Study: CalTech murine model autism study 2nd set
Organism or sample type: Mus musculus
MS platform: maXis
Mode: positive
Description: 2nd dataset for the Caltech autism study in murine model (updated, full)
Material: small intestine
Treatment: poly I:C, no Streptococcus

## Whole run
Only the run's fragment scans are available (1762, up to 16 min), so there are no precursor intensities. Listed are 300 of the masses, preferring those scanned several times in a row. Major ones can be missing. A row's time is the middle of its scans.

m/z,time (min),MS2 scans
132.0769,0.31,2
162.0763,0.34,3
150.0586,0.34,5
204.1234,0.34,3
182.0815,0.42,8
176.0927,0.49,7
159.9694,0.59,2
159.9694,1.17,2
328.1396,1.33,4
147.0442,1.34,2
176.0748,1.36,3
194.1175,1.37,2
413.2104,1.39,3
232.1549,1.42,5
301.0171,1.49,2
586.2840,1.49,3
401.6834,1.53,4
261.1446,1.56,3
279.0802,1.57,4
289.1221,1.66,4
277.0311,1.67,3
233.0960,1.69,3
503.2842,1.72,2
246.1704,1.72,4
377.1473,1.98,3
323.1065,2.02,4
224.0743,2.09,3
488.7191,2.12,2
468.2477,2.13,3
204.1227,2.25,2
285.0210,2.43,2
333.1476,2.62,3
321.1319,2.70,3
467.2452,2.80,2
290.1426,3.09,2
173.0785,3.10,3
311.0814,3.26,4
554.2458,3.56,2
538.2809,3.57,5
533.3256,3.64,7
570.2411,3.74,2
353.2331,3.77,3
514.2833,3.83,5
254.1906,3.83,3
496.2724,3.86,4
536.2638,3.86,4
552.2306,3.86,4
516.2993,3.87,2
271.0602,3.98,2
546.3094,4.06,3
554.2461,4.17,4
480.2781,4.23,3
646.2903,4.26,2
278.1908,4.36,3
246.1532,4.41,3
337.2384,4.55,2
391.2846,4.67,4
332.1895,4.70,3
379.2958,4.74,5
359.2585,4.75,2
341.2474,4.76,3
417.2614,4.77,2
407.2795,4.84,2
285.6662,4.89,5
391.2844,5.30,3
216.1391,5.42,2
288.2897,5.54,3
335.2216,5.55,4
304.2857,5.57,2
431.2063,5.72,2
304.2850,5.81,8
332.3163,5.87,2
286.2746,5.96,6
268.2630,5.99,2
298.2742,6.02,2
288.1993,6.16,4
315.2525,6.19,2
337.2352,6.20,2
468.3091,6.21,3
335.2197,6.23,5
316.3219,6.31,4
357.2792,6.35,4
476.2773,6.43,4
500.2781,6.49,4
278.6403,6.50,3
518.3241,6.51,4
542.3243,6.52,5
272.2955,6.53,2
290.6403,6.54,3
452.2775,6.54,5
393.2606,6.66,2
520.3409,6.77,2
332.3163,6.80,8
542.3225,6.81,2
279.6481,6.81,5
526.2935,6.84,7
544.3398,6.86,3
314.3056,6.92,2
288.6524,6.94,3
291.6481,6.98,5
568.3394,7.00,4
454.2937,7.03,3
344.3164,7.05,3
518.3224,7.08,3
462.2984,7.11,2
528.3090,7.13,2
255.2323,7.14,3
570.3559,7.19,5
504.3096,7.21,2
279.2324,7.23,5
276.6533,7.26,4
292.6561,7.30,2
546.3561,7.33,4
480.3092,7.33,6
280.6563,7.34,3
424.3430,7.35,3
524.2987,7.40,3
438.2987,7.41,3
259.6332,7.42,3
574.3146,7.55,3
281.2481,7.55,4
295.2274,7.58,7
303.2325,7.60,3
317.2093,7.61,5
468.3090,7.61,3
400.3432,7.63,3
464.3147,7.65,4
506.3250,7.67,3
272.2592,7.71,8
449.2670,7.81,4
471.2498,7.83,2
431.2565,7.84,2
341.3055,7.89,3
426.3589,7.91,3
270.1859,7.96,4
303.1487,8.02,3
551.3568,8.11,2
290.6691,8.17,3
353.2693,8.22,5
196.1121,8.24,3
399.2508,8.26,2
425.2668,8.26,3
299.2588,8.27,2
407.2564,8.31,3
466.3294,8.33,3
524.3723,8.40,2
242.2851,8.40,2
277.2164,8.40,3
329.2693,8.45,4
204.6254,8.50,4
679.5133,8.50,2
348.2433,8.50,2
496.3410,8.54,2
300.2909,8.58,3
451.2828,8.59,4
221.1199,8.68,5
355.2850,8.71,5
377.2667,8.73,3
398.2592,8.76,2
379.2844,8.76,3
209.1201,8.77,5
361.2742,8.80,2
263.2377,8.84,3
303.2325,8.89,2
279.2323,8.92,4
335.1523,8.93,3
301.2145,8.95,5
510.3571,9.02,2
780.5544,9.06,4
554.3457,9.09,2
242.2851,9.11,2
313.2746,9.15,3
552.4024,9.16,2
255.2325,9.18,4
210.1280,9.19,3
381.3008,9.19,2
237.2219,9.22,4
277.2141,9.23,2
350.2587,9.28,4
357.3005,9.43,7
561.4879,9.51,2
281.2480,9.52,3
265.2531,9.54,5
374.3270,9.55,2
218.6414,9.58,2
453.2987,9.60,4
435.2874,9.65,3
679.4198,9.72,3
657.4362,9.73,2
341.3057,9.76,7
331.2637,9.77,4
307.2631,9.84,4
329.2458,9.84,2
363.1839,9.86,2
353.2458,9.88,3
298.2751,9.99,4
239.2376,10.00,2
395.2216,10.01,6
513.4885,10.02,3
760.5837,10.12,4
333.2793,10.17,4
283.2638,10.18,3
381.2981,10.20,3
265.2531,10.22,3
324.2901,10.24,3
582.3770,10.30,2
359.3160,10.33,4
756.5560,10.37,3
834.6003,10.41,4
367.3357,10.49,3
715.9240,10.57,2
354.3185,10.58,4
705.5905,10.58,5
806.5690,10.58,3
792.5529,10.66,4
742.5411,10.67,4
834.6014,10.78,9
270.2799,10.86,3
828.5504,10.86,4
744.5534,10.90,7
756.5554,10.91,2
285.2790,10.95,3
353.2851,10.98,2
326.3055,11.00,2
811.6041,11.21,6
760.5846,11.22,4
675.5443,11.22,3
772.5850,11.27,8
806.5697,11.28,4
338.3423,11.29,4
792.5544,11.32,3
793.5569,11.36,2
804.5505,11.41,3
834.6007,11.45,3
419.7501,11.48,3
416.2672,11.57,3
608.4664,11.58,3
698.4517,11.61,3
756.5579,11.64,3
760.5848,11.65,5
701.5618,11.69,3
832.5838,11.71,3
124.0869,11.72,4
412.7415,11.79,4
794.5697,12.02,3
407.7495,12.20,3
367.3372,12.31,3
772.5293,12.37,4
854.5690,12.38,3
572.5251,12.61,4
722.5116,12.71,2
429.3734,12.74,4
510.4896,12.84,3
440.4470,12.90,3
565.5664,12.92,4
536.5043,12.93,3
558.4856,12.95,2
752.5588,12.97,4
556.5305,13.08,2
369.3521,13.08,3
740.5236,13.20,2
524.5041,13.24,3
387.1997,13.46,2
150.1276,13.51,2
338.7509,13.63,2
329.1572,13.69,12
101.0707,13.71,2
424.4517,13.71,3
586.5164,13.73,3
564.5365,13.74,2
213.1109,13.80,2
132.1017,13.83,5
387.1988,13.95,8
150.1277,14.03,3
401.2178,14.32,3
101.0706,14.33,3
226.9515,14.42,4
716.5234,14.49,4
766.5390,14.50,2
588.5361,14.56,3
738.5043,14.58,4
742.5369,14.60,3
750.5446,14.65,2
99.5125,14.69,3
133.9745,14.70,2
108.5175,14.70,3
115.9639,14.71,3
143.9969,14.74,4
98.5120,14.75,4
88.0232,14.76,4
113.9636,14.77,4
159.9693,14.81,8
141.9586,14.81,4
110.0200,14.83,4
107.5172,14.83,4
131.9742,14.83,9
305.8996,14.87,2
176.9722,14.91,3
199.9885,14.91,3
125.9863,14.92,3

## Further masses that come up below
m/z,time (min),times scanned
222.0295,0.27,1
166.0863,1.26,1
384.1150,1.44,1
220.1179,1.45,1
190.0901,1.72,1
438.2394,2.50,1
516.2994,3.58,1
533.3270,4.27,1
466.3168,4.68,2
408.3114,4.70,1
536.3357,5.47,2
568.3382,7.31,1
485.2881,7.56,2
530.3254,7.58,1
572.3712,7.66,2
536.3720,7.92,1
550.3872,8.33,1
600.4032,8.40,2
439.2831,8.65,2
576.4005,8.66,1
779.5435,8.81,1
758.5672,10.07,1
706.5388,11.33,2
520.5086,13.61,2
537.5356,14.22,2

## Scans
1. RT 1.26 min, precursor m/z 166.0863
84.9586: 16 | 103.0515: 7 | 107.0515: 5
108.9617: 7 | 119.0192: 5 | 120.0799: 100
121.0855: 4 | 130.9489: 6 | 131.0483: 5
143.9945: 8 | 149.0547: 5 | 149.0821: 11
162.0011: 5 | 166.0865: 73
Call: Likely Phenylalanine, NC(Cc1ccccc1)C(=O)O (C9H11NO2, [M+H]+). Likely class: Carboxylic acids and derivatives. This scan alone may not settle the call.
Assigned peaks:
  166.0865 precursor
  131.0483 C9H7O+ (loss of H2O + NH3)
  120.0799 C8H10N+ phenylalanine immonium
Chance of each structure for C9H11NO2 [M+H]+:
  Phenylalanine, NC(Cc1ccccc1)C(=O)O: 0.83
  none of these: 0.17

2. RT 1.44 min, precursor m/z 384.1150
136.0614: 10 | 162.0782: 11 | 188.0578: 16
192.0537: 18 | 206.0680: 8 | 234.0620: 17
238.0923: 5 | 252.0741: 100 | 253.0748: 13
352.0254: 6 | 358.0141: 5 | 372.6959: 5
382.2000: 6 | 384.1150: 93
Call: Likely S-N6-succinyladenosine, O=C(O)CC(Nc1ncnc2c1ncn2C1OC(CO)C(O)C1O)C(=O)O (C14H17N5O8, [M+H]+). Likely class: Purine nucleosides.
Assigned peaks:
  384.1150 precursor
  252.0741 C11H12N2O5+•
  234.0620 C9H8N5O3+
  206.0680 C8H8N5O2+
  192.0537 C9H8N2O3+•
  188.0578 C10H8N2O2+•
  162.0782 C7H8N5+
Chance of each structure for C14H17N5O8 [M+H]+:
  S-N6-succinyladenosine, O=C(O)CC(Nc1ncnc2c1ncn2C1OC(CO)C(O)C1O)C(=O)O: 0.89
  none of these: 0.11

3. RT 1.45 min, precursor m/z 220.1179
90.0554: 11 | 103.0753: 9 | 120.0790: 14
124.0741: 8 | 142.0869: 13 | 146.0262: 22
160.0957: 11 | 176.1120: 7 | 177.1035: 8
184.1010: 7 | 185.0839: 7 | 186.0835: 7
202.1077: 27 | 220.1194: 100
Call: [M+H]+ of C9H17NO5; best candidate, uncertain: pantothenic acid, CC(C)(CO)C(O)C(=O)NCCC(=O)O.

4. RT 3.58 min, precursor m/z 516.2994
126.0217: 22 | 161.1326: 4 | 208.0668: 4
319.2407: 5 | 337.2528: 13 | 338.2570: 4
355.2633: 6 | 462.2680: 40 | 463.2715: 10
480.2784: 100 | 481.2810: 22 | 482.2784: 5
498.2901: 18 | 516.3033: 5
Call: [M+H]+ of taurohyocholic acid (C26H45NO7S); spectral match. C1CC(O)CC2C(O)C(O)C3C4CCC(C(C)CCC(=O)NCCS(=O)(=O)O)C4(C)CCC3C12C Ambiguous: Taurocholic acid (CC(CCC(=O)NCCS(=O)(=O)O)C1CCC2C3C(O)CC4CC(O)CCC4(C)C3CC(O)C12C) fits too. Compound class: Lipids and lipid-like molecules > Steroids and steroid derivatives.
Assigned peaks:
  516.3033 precursor
  498.2901 C26H44NO6S+ (loss of H2O)
  480.2784 C26H42NO5S+ (loss of 2 H2O)
  462.2680 C26H40NO4S+ (loss of 3 H2O)
  355.2633 C24H35O2+
  337.2528 C24H33O+
  126.0217 C2H8NO3S+

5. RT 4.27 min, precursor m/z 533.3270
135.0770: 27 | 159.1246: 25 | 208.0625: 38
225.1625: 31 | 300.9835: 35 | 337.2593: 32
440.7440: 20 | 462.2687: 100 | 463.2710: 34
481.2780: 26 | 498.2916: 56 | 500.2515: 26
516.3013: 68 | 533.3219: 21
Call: Tentatively Taurocholic acid, CC(CCC(=O)NCCS(=O)(=O)O)C1CCC2C3C(O)CC4CC(O)CCC4(C)C3CC(O)C12C or a related isomer (C26H45NO7S, [M+NH4]+).

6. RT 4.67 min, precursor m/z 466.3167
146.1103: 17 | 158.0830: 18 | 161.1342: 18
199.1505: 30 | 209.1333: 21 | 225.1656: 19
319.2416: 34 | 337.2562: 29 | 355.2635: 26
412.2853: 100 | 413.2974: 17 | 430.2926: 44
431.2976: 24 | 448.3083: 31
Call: Tentatively glycocholic acid, CC(CCC(=O)NCC(=O)O)C1CCC2C3C(O)CC4CC(O)CCC4(C)C3CC(O)C12C or a related isomer (C26H43NO6, [M+H]+).

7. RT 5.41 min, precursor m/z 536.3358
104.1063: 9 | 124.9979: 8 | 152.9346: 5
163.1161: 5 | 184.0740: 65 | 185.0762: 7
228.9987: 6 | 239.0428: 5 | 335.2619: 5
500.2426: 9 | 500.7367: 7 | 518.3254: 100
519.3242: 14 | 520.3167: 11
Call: A weak lead: PC 18:1, C26H50NO8P, [M+H]+.
Assigned peaks:
  518.3254 C26H49NO7P+ (loss of H2O)
  184.0740 C5H15NO4P+
  104.1063 C5H14NO+

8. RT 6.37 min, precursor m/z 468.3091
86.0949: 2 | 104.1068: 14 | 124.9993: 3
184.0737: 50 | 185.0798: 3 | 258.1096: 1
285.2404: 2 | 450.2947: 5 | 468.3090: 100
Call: Lipid: LPC 14:0 (C22H46NO7P, [M+H]+).
Assigned peaks:
  468.3090 precursor
  184.0737 C5H15NO4P+
  124.9993 C2H6O4P+
  104.1068 C5H14NO+

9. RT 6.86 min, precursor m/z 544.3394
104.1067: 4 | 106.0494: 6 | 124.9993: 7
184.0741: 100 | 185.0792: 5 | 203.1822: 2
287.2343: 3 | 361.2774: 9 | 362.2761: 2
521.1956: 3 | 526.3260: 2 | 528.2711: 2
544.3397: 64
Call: lysophosphatidylcholine; LPC 20:4; C28H50NO7P; [M+H]+.
Assigned peaks:
  544.3397 precursor
  184.0741 C5H15NO4P+
  124.9993 C2H6O4P+
  106.0494 C3H8NO3+
  104.1067 C5H14NO+

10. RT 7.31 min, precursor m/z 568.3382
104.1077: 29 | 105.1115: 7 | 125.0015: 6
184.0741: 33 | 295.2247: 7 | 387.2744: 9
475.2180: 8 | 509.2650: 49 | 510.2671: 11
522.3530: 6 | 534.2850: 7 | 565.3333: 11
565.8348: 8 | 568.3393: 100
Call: A weak lead: LPC 20:3, C28H52NO7P, [M+Na]+.
Assigned peaks:
  568.3393 precursor
  509.2650 C25H43NaO7P+ (loss of C3H9N)
  295.2247 C16H32NaO3+
  104.1077 C5H14NO+

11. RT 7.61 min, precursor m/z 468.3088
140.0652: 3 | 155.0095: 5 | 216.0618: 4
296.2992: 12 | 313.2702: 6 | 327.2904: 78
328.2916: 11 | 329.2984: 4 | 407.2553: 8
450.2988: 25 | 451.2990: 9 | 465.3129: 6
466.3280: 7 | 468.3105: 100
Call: lysophosphatidylethanolamine; LPE 17:0; C22H46NO7P; [M+H]+.
Assigned peaks:
  468.3105 precursor
  450.2988 C22H45NO6P+ (loss of H2O)
  407.2553 C20H40O6P+ (loss of C2H7NO)
  327.2904 C20H39O3+
  155.0095 C3H8O5P+

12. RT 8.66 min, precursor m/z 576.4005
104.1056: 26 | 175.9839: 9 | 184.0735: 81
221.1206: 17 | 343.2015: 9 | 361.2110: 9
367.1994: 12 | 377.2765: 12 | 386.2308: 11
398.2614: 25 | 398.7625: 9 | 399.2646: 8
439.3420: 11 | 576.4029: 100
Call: Lipid: LPC 22:2 (C30H58NO7P, [M+H]+).
Assigned peaks:
  576.4029 precursor
  386.2308 C16H37NO7P+
  221.1206 C16H15N+•
  184.0735 C5H15NO4P+

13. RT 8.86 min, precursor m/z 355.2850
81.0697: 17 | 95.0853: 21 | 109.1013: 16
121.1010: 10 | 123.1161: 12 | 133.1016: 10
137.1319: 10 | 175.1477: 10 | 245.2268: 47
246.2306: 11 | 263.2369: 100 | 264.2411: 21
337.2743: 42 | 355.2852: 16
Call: [M+H]+ of MG 18:2, C21H38O4; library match, given at the level the spectrum supports. Compound class: monoacylglycerol.
Assigned peaks:
  355.2852 precursor
  337.2743 C21H37O3+ (loss of H2O)
  263.2369 C18H31O+ (loss of C3H8O3)
  245.2268 C18H29+
  175.1477 C13H19+
  137.1319 C10H17+
  133.1016 C10H13+
  123.1161 C9H15+
  121.1010 C9H13+
  109.1013 C8H13+
  95.0853 C7H11+
  81.0697 C6H9+

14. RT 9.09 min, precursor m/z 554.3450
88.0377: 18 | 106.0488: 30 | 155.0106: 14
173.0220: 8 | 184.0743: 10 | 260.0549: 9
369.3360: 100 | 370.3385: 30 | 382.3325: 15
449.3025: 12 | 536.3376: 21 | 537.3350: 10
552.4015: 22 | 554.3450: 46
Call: A weak lead: LPS 20:0, C26H52NO9P, [M+H]+. This scan alone may not settle the call.
Assigned peaks:
  554.3450 precursor
  449.3025 C23H46O6P+
  382.3325 C23H44NO3+
  369.3360 C23H45O3+
  184.0743 C5H15NO4P+
  155.0106 C3H8O5P+

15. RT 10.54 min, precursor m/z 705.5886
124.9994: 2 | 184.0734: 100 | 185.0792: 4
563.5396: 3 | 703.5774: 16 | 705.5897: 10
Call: [M+H]+ of SM 34:0;O2, C39H81N2O6P (rule-based lipid annotation). Sum composition; the individual chains are not resolved.
Assigned peaks:
  705.5897 precursor
  184.0734 C5H15NO4P+

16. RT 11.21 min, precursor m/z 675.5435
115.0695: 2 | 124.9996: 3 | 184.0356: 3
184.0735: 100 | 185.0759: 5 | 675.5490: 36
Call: Fragments are those of a sphingomyelin. Mass fits SM 32:1;O2, C37H75N2O6P, as [M+H]+.
Assigned peaks:
  675.5490 precursor
  184.0735 C5H15NO4P+

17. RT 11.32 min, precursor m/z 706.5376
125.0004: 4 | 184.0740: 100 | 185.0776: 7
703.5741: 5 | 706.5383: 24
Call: PC 30:0, C38H76NO8P, [M+H]+; phosphatidylcholine by its class-specific fragments.
Assigned peaks:
  706.5383 precursor
  184.0740 C5H15NO4P+

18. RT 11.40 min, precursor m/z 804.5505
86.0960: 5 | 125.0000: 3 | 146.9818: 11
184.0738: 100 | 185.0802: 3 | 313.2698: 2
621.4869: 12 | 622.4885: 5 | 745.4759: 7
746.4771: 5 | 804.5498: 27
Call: Lipid PC 38:7 (C46H78NO8P, [M+H]+); chains and positions are not fixed.
Assigned peaks:
  804.5498 precursor
  746.4771 C42H69NO8P+ (loss of C4H10)
  184.0738 C5H15NO4P+
  86.0960 C5H12N+

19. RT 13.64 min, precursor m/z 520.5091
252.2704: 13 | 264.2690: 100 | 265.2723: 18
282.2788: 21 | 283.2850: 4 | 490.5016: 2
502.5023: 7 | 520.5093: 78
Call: Fragments are those of a ceramide. Mass fits Cer 18:1;O2/16:0, C34H67NO3, as [M+H-H2O]+.
Assigned peaks:
  520.5093 precursor
  282.2788 C18H36NO+
  264.2690 C18H34N+

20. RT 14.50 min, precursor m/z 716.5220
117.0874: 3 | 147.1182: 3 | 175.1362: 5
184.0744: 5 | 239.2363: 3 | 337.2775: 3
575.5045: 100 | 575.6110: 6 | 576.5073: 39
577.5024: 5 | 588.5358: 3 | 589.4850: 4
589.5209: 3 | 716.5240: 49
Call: PE 34:2, C39H74NO8P, [M+H]+; phosphatidylethanolamine by its class-specific fragments. Only the total of carbons and double bonds is known.
Assigned peaks:
  716.5240 precursor
  575.5045 C37H67O4+

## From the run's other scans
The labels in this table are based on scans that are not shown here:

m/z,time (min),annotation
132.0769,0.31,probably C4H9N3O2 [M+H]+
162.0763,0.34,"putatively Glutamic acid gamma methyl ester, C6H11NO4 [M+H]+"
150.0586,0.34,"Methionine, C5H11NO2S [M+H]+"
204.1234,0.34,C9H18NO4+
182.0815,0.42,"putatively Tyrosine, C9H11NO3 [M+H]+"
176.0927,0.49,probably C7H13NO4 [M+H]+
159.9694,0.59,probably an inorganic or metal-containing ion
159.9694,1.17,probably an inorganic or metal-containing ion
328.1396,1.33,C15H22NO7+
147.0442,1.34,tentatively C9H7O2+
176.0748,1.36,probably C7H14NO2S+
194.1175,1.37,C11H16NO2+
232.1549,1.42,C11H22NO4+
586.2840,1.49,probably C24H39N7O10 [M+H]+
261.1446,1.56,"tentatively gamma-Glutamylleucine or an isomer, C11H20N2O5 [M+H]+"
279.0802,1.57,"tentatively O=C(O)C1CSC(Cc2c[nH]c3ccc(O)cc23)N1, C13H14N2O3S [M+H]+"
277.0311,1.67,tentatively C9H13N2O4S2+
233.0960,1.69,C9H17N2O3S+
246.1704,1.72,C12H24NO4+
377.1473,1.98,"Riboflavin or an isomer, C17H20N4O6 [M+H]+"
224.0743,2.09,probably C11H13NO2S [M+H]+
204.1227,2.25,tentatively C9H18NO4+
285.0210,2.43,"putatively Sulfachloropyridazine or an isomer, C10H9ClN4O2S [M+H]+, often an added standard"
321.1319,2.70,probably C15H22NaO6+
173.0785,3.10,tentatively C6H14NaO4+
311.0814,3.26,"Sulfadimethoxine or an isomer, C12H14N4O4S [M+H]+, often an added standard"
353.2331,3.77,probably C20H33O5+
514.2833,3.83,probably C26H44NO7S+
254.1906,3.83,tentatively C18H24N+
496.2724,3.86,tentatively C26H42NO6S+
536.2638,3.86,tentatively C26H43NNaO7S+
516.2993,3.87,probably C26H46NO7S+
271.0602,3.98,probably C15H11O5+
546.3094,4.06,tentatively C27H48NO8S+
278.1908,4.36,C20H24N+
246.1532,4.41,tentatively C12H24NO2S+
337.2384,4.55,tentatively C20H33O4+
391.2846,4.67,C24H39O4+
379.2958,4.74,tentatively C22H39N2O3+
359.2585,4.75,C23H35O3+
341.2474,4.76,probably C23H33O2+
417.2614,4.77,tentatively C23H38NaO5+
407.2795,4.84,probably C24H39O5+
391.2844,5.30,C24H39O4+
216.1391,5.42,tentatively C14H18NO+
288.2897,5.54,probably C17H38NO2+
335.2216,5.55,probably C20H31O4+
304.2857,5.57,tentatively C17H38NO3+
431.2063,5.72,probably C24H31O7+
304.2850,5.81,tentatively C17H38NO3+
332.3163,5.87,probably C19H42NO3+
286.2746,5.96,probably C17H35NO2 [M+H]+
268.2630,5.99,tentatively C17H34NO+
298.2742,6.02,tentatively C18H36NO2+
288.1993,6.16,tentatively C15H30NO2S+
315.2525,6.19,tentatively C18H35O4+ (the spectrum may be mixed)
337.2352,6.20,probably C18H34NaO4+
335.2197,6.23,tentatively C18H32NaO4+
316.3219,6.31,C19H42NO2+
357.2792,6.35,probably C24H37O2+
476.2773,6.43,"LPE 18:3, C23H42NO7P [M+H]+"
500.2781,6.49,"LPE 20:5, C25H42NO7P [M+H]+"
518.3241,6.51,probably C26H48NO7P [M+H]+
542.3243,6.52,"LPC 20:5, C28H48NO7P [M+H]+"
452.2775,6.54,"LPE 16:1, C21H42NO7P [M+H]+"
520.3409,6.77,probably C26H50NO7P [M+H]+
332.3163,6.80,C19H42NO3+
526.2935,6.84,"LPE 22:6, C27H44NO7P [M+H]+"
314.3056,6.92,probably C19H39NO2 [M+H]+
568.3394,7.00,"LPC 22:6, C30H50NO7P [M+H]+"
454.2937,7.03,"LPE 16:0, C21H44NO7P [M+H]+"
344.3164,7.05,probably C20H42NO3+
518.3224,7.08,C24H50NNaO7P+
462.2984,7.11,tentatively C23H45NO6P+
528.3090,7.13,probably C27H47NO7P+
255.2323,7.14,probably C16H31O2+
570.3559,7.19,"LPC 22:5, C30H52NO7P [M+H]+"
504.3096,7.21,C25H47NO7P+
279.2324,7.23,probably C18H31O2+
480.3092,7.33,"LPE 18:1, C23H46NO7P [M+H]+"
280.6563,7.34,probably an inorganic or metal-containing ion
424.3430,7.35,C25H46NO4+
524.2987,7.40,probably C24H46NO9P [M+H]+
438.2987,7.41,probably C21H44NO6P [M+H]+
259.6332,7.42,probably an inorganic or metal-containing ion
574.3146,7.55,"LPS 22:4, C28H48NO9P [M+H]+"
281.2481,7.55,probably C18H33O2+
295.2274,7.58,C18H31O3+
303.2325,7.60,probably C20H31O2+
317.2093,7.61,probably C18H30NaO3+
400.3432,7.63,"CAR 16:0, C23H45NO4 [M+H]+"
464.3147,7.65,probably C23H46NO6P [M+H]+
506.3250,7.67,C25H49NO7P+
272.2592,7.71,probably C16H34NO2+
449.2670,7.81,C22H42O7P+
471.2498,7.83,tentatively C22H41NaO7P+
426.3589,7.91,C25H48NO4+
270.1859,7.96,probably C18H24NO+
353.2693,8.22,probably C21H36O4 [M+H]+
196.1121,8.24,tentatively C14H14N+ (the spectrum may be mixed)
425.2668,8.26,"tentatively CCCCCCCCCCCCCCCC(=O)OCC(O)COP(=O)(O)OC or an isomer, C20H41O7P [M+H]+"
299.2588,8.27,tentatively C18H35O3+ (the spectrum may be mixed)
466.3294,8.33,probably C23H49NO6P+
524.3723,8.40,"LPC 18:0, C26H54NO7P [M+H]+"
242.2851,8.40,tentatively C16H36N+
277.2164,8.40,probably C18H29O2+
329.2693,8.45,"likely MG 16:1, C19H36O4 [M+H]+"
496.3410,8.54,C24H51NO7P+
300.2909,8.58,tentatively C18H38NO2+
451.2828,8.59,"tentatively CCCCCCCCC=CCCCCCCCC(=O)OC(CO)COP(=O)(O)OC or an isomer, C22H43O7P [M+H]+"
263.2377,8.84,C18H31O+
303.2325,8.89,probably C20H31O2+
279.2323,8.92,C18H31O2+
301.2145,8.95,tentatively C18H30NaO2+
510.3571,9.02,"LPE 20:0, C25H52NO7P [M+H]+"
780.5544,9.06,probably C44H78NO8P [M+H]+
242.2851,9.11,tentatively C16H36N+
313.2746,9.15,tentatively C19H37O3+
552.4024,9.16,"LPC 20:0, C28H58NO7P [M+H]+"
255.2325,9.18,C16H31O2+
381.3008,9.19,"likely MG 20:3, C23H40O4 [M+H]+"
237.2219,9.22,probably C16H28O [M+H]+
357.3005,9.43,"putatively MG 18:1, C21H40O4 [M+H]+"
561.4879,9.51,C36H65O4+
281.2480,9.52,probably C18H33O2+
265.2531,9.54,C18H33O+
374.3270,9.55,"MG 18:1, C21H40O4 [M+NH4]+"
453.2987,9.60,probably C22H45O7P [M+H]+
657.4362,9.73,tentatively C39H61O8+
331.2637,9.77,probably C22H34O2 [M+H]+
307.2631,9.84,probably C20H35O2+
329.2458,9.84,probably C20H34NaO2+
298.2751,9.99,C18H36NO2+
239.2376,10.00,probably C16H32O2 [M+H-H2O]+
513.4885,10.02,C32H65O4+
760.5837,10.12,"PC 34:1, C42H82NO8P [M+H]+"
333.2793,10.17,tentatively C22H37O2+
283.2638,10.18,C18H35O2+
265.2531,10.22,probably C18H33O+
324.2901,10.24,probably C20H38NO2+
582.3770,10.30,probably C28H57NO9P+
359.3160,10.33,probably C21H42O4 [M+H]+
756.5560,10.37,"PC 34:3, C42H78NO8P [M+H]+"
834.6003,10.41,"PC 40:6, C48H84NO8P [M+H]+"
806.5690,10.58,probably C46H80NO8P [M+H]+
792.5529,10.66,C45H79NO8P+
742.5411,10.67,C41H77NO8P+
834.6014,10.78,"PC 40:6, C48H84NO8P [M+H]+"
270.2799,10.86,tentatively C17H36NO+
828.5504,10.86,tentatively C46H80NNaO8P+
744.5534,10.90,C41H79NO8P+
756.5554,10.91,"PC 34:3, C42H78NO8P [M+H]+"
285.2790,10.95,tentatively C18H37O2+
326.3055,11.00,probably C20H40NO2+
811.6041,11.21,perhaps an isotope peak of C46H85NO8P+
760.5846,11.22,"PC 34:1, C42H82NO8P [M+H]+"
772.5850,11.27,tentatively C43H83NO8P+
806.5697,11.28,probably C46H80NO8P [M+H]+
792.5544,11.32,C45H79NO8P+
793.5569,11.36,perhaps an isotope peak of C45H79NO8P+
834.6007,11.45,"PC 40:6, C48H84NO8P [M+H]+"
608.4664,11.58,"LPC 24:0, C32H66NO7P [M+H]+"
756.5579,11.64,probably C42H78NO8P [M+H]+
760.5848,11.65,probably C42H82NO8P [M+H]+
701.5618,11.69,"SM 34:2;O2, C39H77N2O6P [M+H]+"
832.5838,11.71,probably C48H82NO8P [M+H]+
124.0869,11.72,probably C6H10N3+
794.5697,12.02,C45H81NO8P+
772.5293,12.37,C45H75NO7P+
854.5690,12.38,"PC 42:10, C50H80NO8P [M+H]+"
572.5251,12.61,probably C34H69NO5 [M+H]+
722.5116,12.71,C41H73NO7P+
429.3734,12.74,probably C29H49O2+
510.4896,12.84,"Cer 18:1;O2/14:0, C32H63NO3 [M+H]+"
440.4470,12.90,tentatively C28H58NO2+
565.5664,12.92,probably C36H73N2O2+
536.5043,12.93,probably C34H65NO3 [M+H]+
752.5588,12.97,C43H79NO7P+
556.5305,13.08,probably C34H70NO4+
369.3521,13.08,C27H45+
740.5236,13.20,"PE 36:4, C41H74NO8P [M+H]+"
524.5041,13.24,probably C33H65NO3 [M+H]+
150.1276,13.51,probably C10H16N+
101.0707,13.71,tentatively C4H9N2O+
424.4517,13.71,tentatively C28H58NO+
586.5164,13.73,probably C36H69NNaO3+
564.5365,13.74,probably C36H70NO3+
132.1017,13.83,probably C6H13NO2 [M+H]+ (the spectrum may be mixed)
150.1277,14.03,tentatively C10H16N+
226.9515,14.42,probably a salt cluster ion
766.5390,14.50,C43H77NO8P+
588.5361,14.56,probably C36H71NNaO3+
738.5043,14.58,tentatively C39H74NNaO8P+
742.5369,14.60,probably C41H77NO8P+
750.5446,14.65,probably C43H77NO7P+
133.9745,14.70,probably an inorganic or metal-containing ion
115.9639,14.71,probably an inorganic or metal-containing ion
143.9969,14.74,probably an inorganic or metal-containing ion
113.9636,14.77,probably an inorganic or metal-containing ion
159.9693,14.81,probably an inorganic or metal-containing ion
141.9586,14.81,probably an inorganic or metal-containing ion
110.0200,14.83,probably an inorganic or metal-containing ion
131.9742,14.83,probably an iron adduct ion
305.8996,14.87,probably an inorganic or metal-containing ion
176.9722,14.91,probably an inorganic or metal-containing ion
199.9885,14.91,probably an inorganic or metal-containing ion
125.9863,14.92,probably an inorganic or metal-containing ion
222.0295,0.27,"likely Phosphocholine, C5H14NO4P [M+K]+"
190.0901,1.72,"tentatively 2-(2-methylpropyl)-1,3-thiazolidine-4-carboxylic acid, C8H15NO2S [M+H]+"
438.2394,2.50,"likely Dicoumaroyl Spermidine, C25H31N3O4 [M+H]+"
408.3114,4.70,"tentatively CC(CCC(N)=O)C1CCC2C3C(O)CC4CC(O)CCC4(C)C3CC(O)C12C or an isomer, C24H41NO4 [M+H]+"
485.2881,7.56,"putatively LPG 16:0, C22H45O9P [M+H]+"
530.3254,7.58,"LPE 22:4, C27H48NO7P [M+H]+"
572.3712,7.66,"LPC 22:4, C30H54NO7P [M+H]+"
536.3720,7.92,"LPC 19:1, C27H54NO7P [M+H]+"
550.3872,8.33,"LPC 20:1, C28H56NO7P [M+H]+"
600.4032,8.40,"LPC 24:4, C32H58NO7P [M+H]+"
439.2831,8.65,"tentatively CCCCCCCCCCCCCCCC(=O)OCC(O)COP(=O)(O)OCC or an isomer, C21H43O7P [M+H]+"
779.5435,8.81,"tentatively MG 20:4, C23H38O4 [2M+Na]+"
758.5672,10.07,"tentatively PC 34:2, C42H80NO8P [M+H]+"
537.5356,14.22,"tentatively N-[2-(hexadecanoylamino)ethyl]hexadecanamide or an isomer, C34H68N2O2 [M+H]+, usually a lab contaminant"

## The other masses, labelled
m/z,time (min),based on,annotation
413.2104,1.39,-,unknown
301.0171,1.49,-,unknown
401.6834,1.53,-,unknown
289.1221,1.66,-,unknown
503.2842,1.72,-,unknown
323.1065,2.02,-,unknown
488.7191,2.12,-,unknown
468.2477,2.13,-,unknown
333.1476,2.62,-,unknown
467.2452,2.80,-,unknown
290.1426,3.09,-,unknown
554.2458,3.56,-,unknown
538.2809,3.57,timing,probably [M+Na]+ of the molecule that gives 516.2994 (putatively taurohyocholic acid or an isomer)
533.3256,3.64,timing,probably [M+NH4]+ of the molecule that gives 516.2994 (putatively taurohyocholic acid or an isomer)
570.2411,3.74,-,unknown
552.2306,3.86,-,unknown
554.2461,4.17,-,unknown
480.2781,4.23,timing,probably [M+H-2H2O]+ of the molecule that gives 533.3270 (tentatively Taurocholic acid or an isomer)
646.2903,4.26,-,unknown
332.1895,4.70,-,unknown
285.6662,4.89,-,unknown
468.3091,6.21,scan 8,"LPC 14:0, C22H46NO7P [M+H]+"
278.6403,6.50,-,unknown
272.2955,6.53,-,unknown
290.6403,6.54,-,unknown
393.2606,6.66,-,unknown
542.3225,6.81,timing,probably [M+Na]+ of the molecule that gives 520.3409 (C26H50NO7P)
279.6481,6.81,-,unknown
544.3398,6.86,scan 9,"LPC 20:4, C28H50NO7P [M+H]+"
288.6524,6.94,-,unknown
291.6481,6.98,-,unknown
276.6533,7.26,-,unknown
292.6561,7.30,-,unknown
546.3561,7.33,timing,probably [M+H]+ of the molecule that gives 568.3382 (tentatively LPC 20:3)
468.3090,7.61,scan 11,"LPE 17:0, C22H46NO7P [M+H]+"
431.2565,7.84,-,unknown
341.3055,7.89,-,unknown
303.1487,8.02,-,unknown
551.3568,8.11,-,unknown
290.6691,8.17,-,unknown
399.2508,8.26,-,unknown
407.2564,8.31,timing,probably [M+H-H2O]+ of the molecule that gives 425.2668 (tentatively CCCCCCCCCCCCCCCC(=O)OCC(O)COP(=O)(O)OC or an isomer)
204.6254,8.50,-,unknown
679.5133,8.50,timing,probably [2M+Na]+ of the molecule that gives 329.2693 (likely MG 16:1)
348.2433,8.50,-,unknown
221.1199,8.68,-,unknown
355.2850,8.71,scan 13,"putatively MG 18:2, C21H38O4 [M+H]+"
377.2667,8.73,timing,probably [M+Na]+ of the molecule that gives 355.2850 (putatively MG 18:2)
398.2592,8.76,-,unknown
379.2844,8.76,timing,probably [M+H]+ of the molecule that gives 779.5435 (tentatively MG 20:4)
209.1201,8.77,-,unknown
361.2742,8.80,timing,probably [M+H-H2O]+ of the molecule that gives 779.5435 (tentatively MG 20:4)
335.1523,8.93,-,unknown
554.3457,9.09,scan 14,"tentatively LPS 20:0, C26H52NO9P [M+H]+"
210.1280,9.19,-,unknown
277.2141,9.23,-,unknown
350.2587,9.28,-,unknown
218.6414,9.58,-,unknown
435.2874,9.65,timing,probably [M+H-H2O]+ of the molecule that gives 453.2987 (C22H45O7P)
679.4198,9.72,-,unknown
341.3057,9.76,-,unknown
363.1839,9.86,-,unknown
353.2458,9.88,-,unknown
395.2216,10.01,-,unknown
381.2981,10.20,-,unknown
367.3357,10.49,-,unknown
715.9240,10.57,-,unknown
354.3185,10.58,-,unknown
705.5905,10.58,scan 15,"SM 34:0;O2, C39H81N2O6P [M+H]+"
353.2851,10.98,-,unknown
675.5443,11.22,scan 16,"SM 32:1;O2, C37H75N2O6P [M+H]+"
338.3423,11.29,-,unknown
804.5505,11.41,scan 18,"PC 38:7, C46H78NO8P [M+H]+"
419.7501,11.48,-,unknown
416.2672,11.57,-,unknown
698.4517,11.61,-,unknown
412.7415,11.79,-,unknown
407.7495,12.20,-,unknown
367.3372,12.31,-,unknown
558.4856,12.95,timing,probably [M+Na]+ of the molecule that gives 536.5043 (C34H65NO3)
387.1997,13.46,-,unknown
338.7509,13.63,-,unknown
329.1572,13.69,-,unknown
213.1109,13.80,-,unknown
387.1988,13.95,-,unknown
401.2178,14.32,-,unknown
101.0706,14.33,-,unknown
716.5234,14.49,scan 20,"PE 34:2, C39H74NO8P [M+H]+"
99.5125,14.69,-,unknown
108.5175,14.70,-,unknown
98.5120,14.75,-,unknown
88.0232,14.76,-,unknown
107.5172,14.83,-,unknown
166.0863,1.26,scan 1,"likely Phenylalanine, C9H11NO2 [M+H]+"
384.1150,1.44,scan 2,"likely S-N6-succinyladenosine, C14H17N5O8 [M+H]+"
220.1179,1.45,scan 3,"tentatively pantothenic acid, C9H17NO5 [M+H]+"
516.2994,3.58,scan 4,"putatively taurohyocholic acid or an isomer, C26H45NO7S [M+H]+"
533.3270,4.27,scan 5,"tentatively Taurocholic acid or an isomer, C26H45NO7S [M+NH4]+"
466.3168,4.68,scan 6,"tentatively glycocholic acid or an isomer, C26H43NO6 [M+H]+"
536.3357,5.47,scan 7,"tentatively PC 18:1, C26H50NO8P [M+H]+"
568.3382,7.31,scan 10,"tentatively LPC 20:3, C28H52NO7P [M+Na]+"
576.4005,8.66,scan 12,"LPC 22:2, C30H58NO7P [M+H]+"
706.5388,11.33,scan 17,"PC 30:0, C38H76NO8P [M+H]+"
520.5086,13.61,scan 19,"Cer 18:1;O2/16:0, C34H67NO3 [M+H-H2O]+"

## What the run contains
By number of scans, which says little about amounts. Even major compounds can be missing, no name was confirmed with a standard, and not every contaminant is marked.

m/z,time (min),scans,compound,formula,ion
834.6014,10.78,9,PC 40:6,C48H84NO8P,[M+H]+
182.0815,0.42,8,putatively Tyrosine,C9H11NO3,[M+H]+
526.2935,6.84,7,LPE 22:6,C27H44NO7P,[M+H]+
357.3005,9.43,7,putatively MG 18:1,C21H40O4,[M+H]+
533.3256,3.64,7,putatively taurohyocholic acid or an isomer,C26H45NO7S,probably [M+NH4]+
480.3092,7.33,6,LPE 18:1,C23H46NO7P,[M+H]+
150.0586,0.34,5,Methionine,C5H11NO2S,[M+H]+
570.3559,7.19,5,LPC 22:5,C30H52NO7P,[M+H]+
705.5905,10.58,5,SM 34:0;O2,C39H81N2O6P,[M+H]+
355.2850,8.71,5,putatively MG 18:2,C21H38O4,[M+H]+
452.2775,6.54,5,LPE 16:1,C21H42NO7P,[M+H]+
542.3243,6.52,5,LPC 20:5,C28H48NO7P,[M+H]+
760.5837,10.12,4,PC 34:1,C42H82NO8P,[M+H]+
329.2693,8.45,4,likely MG 16:1,C19H36O4,[M+H]+
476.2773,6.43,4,LPE 18:3,C23H42NO7P,[M+H]+
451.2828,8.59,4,tentatively CCCCCCCCC=CCCCCCCCC(=O)OC(CO)COP(=O)(O)OC or an isomer,C22H43O7P,[M+H]+
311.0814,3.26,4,"Sulfadimethoxine or an isomer, often an added standard",C12H14N4O4S,[M+H]+
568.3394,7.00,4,LPC 22:6,C30H50NO7P,[M+H]+
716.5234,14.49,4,PE 34:2,C39H74NO8P,[M+H]+
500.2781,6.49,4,LPE 20:5,C25H42NO7P,[M+H]+
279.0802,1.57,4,tentatively O=C(O)C1CSC(Cc2c[nH]c3ccc(O)cc23)N1,C13H14N2O3S,[M+H]+
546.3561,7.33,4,tentatively LPC 20:3,C28H52NO7P,probably [M+H]+
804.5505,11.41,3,PC 38:7,C46H78NO8P,[M+H]+
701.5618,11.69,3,SM 34:2;O2,C39H77N2O6P,[M+H]+
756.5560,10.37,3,PC 34:3,C42H78NO8P,[M+H]+
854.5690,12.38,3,PC 42:10,C50H80NO8P,[M+H]+
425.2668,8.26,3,tentatively CCCCCCCCCCCCCCCC(=O)OCC(O)COP(=O)(O)OC or an isomer,C20H41O7P,[M+H]+
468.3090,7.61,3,LPE 17:0,C22H46NO7P,[M+H]+
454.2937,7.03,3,LPE 16:0,C21H44NO7P,[M+H]+
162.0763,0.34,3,putatively Glutamic acid gamma methyl ester,C6H11NO4,[M+H]+
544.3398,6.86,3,LPC 20:4,C28H50NO7P,[M+H]+
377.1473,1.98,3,Riboflavin or an isomer,C17H20N4O6,[M+H]+
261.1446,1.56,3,tentatively gamma-Glutamylleucine or an isomer,C11H20N2O5,[M+H]+
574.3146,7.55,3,LPS 22:4,C28H48NO9P,[M+H]+
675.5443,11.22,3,SM 32:1;O2,C37H75N2O6P,[M+H]+
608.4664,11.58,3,LPC 24:0,C32H66NO7P,[M+H]+
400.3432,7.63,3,CAR 16:0,C23H45NO4,[M+H]+
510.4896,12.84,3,Cer 18:1;O2/14:0,C32H63NO3,[M+H]+
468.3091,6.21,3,LPC 14:0,C22H46NO7P,[M+H]+
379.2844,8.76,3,tentatively MG 20:4,C23H38O4,probably [M+H]+
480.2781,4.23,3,tentatively Taurocholic acid or an isomer,C26H45NO7S,probably [M+H-2H2O]+
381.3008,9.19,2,likely MG 20:3,C23H40O4,[M+H]+
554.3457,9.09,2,tentatively LPS 20:0,C26H52NO9P,[M+H]+
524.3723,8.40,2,LPC 18:0,C26H54NO7P,[M+H]+
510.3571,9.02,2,LPE 20:0,C25H52NO7P,[M+H]+
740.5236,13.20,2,PE 36:4,C41H74NO8P,[M+H]+
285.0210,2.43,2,"putatively Sulfachloropyridazine or an isomer, often an added standard",C10H9ClN4O2S,[M+H]+
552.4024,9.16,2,LPC 20:0,C28H58NO7P,[M+H]+
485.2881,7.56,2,putatively LPG 16:0,C22H45O9P,[M+H]+
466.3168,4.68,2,tentatively glycocholic acid or an isomer,C26H43NO6,[M+H]+
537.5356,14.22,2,"tentatively N-[2-(hexadecanoylamino)ethyl]hexadecanamide or an isomer, usually a lab contaminant",C34H68N2O2,[M+H]+
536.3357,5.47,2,tentatively PC 18:1,C26H50NO8P,[M+H]+
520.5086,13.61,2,Cer 18:1;O2/16:0,C34H67NO3,[M+H-H2O]+
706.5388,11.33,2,PC 30:0,C38H76NO8P,[M+H]+
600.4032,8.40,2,LPC 24:4,C32H58NO7P,[M+H]+
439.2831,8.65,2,tentatively CCCCCCCCCCCCCCCC(=O)OCC(O)COP(=O)(O)OCC or an isomer,C21H43O7P,[M+H]+
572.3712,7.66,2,LPC 22:4,C30H54NO7P,[M+H]+
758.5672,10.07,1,tentatively PC 34:2,C42H80NO8P,[M+H]+
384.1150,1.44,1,likely S-N6-succinyladenosine,C14H17N5O8,[M+H]+
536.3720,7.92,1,LPC 19:1,C27H54NO7P,[M+H]+
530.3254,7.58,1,LPE 22:4,C27H48NO7P,[M+H]+
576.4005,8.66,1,LPC 22:2,C30H58NO7P,[M+H]+
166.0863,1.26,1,likely Phenylalanine,C9H11NO2,[M+H]+
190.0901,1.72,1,"tentatively 2-(2-methylpropyl)-1,3-thiazolidine-4-carboxylic acid",C8H15NO2S,[M+H]+
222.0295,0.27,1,likely Phosphocholine,C5H14NO4P,[M+K]+
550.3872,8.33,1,LPC 20:1,C28H56NO7P,[M+H]+
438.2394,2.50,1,likely Dicoumaroyl Spermidine,C25H31N3O4,[M+H]+
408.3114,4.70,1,tentatively CC(CCC(N)=O)C1CCC2C3C(O)CC4CC(O)CCC4(C)C3CC(O)C12C or an isomer,C24H41NO4,[M+H]+
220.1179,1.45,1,tentatively pantothenic acid,C9H17NO5,[M+H]+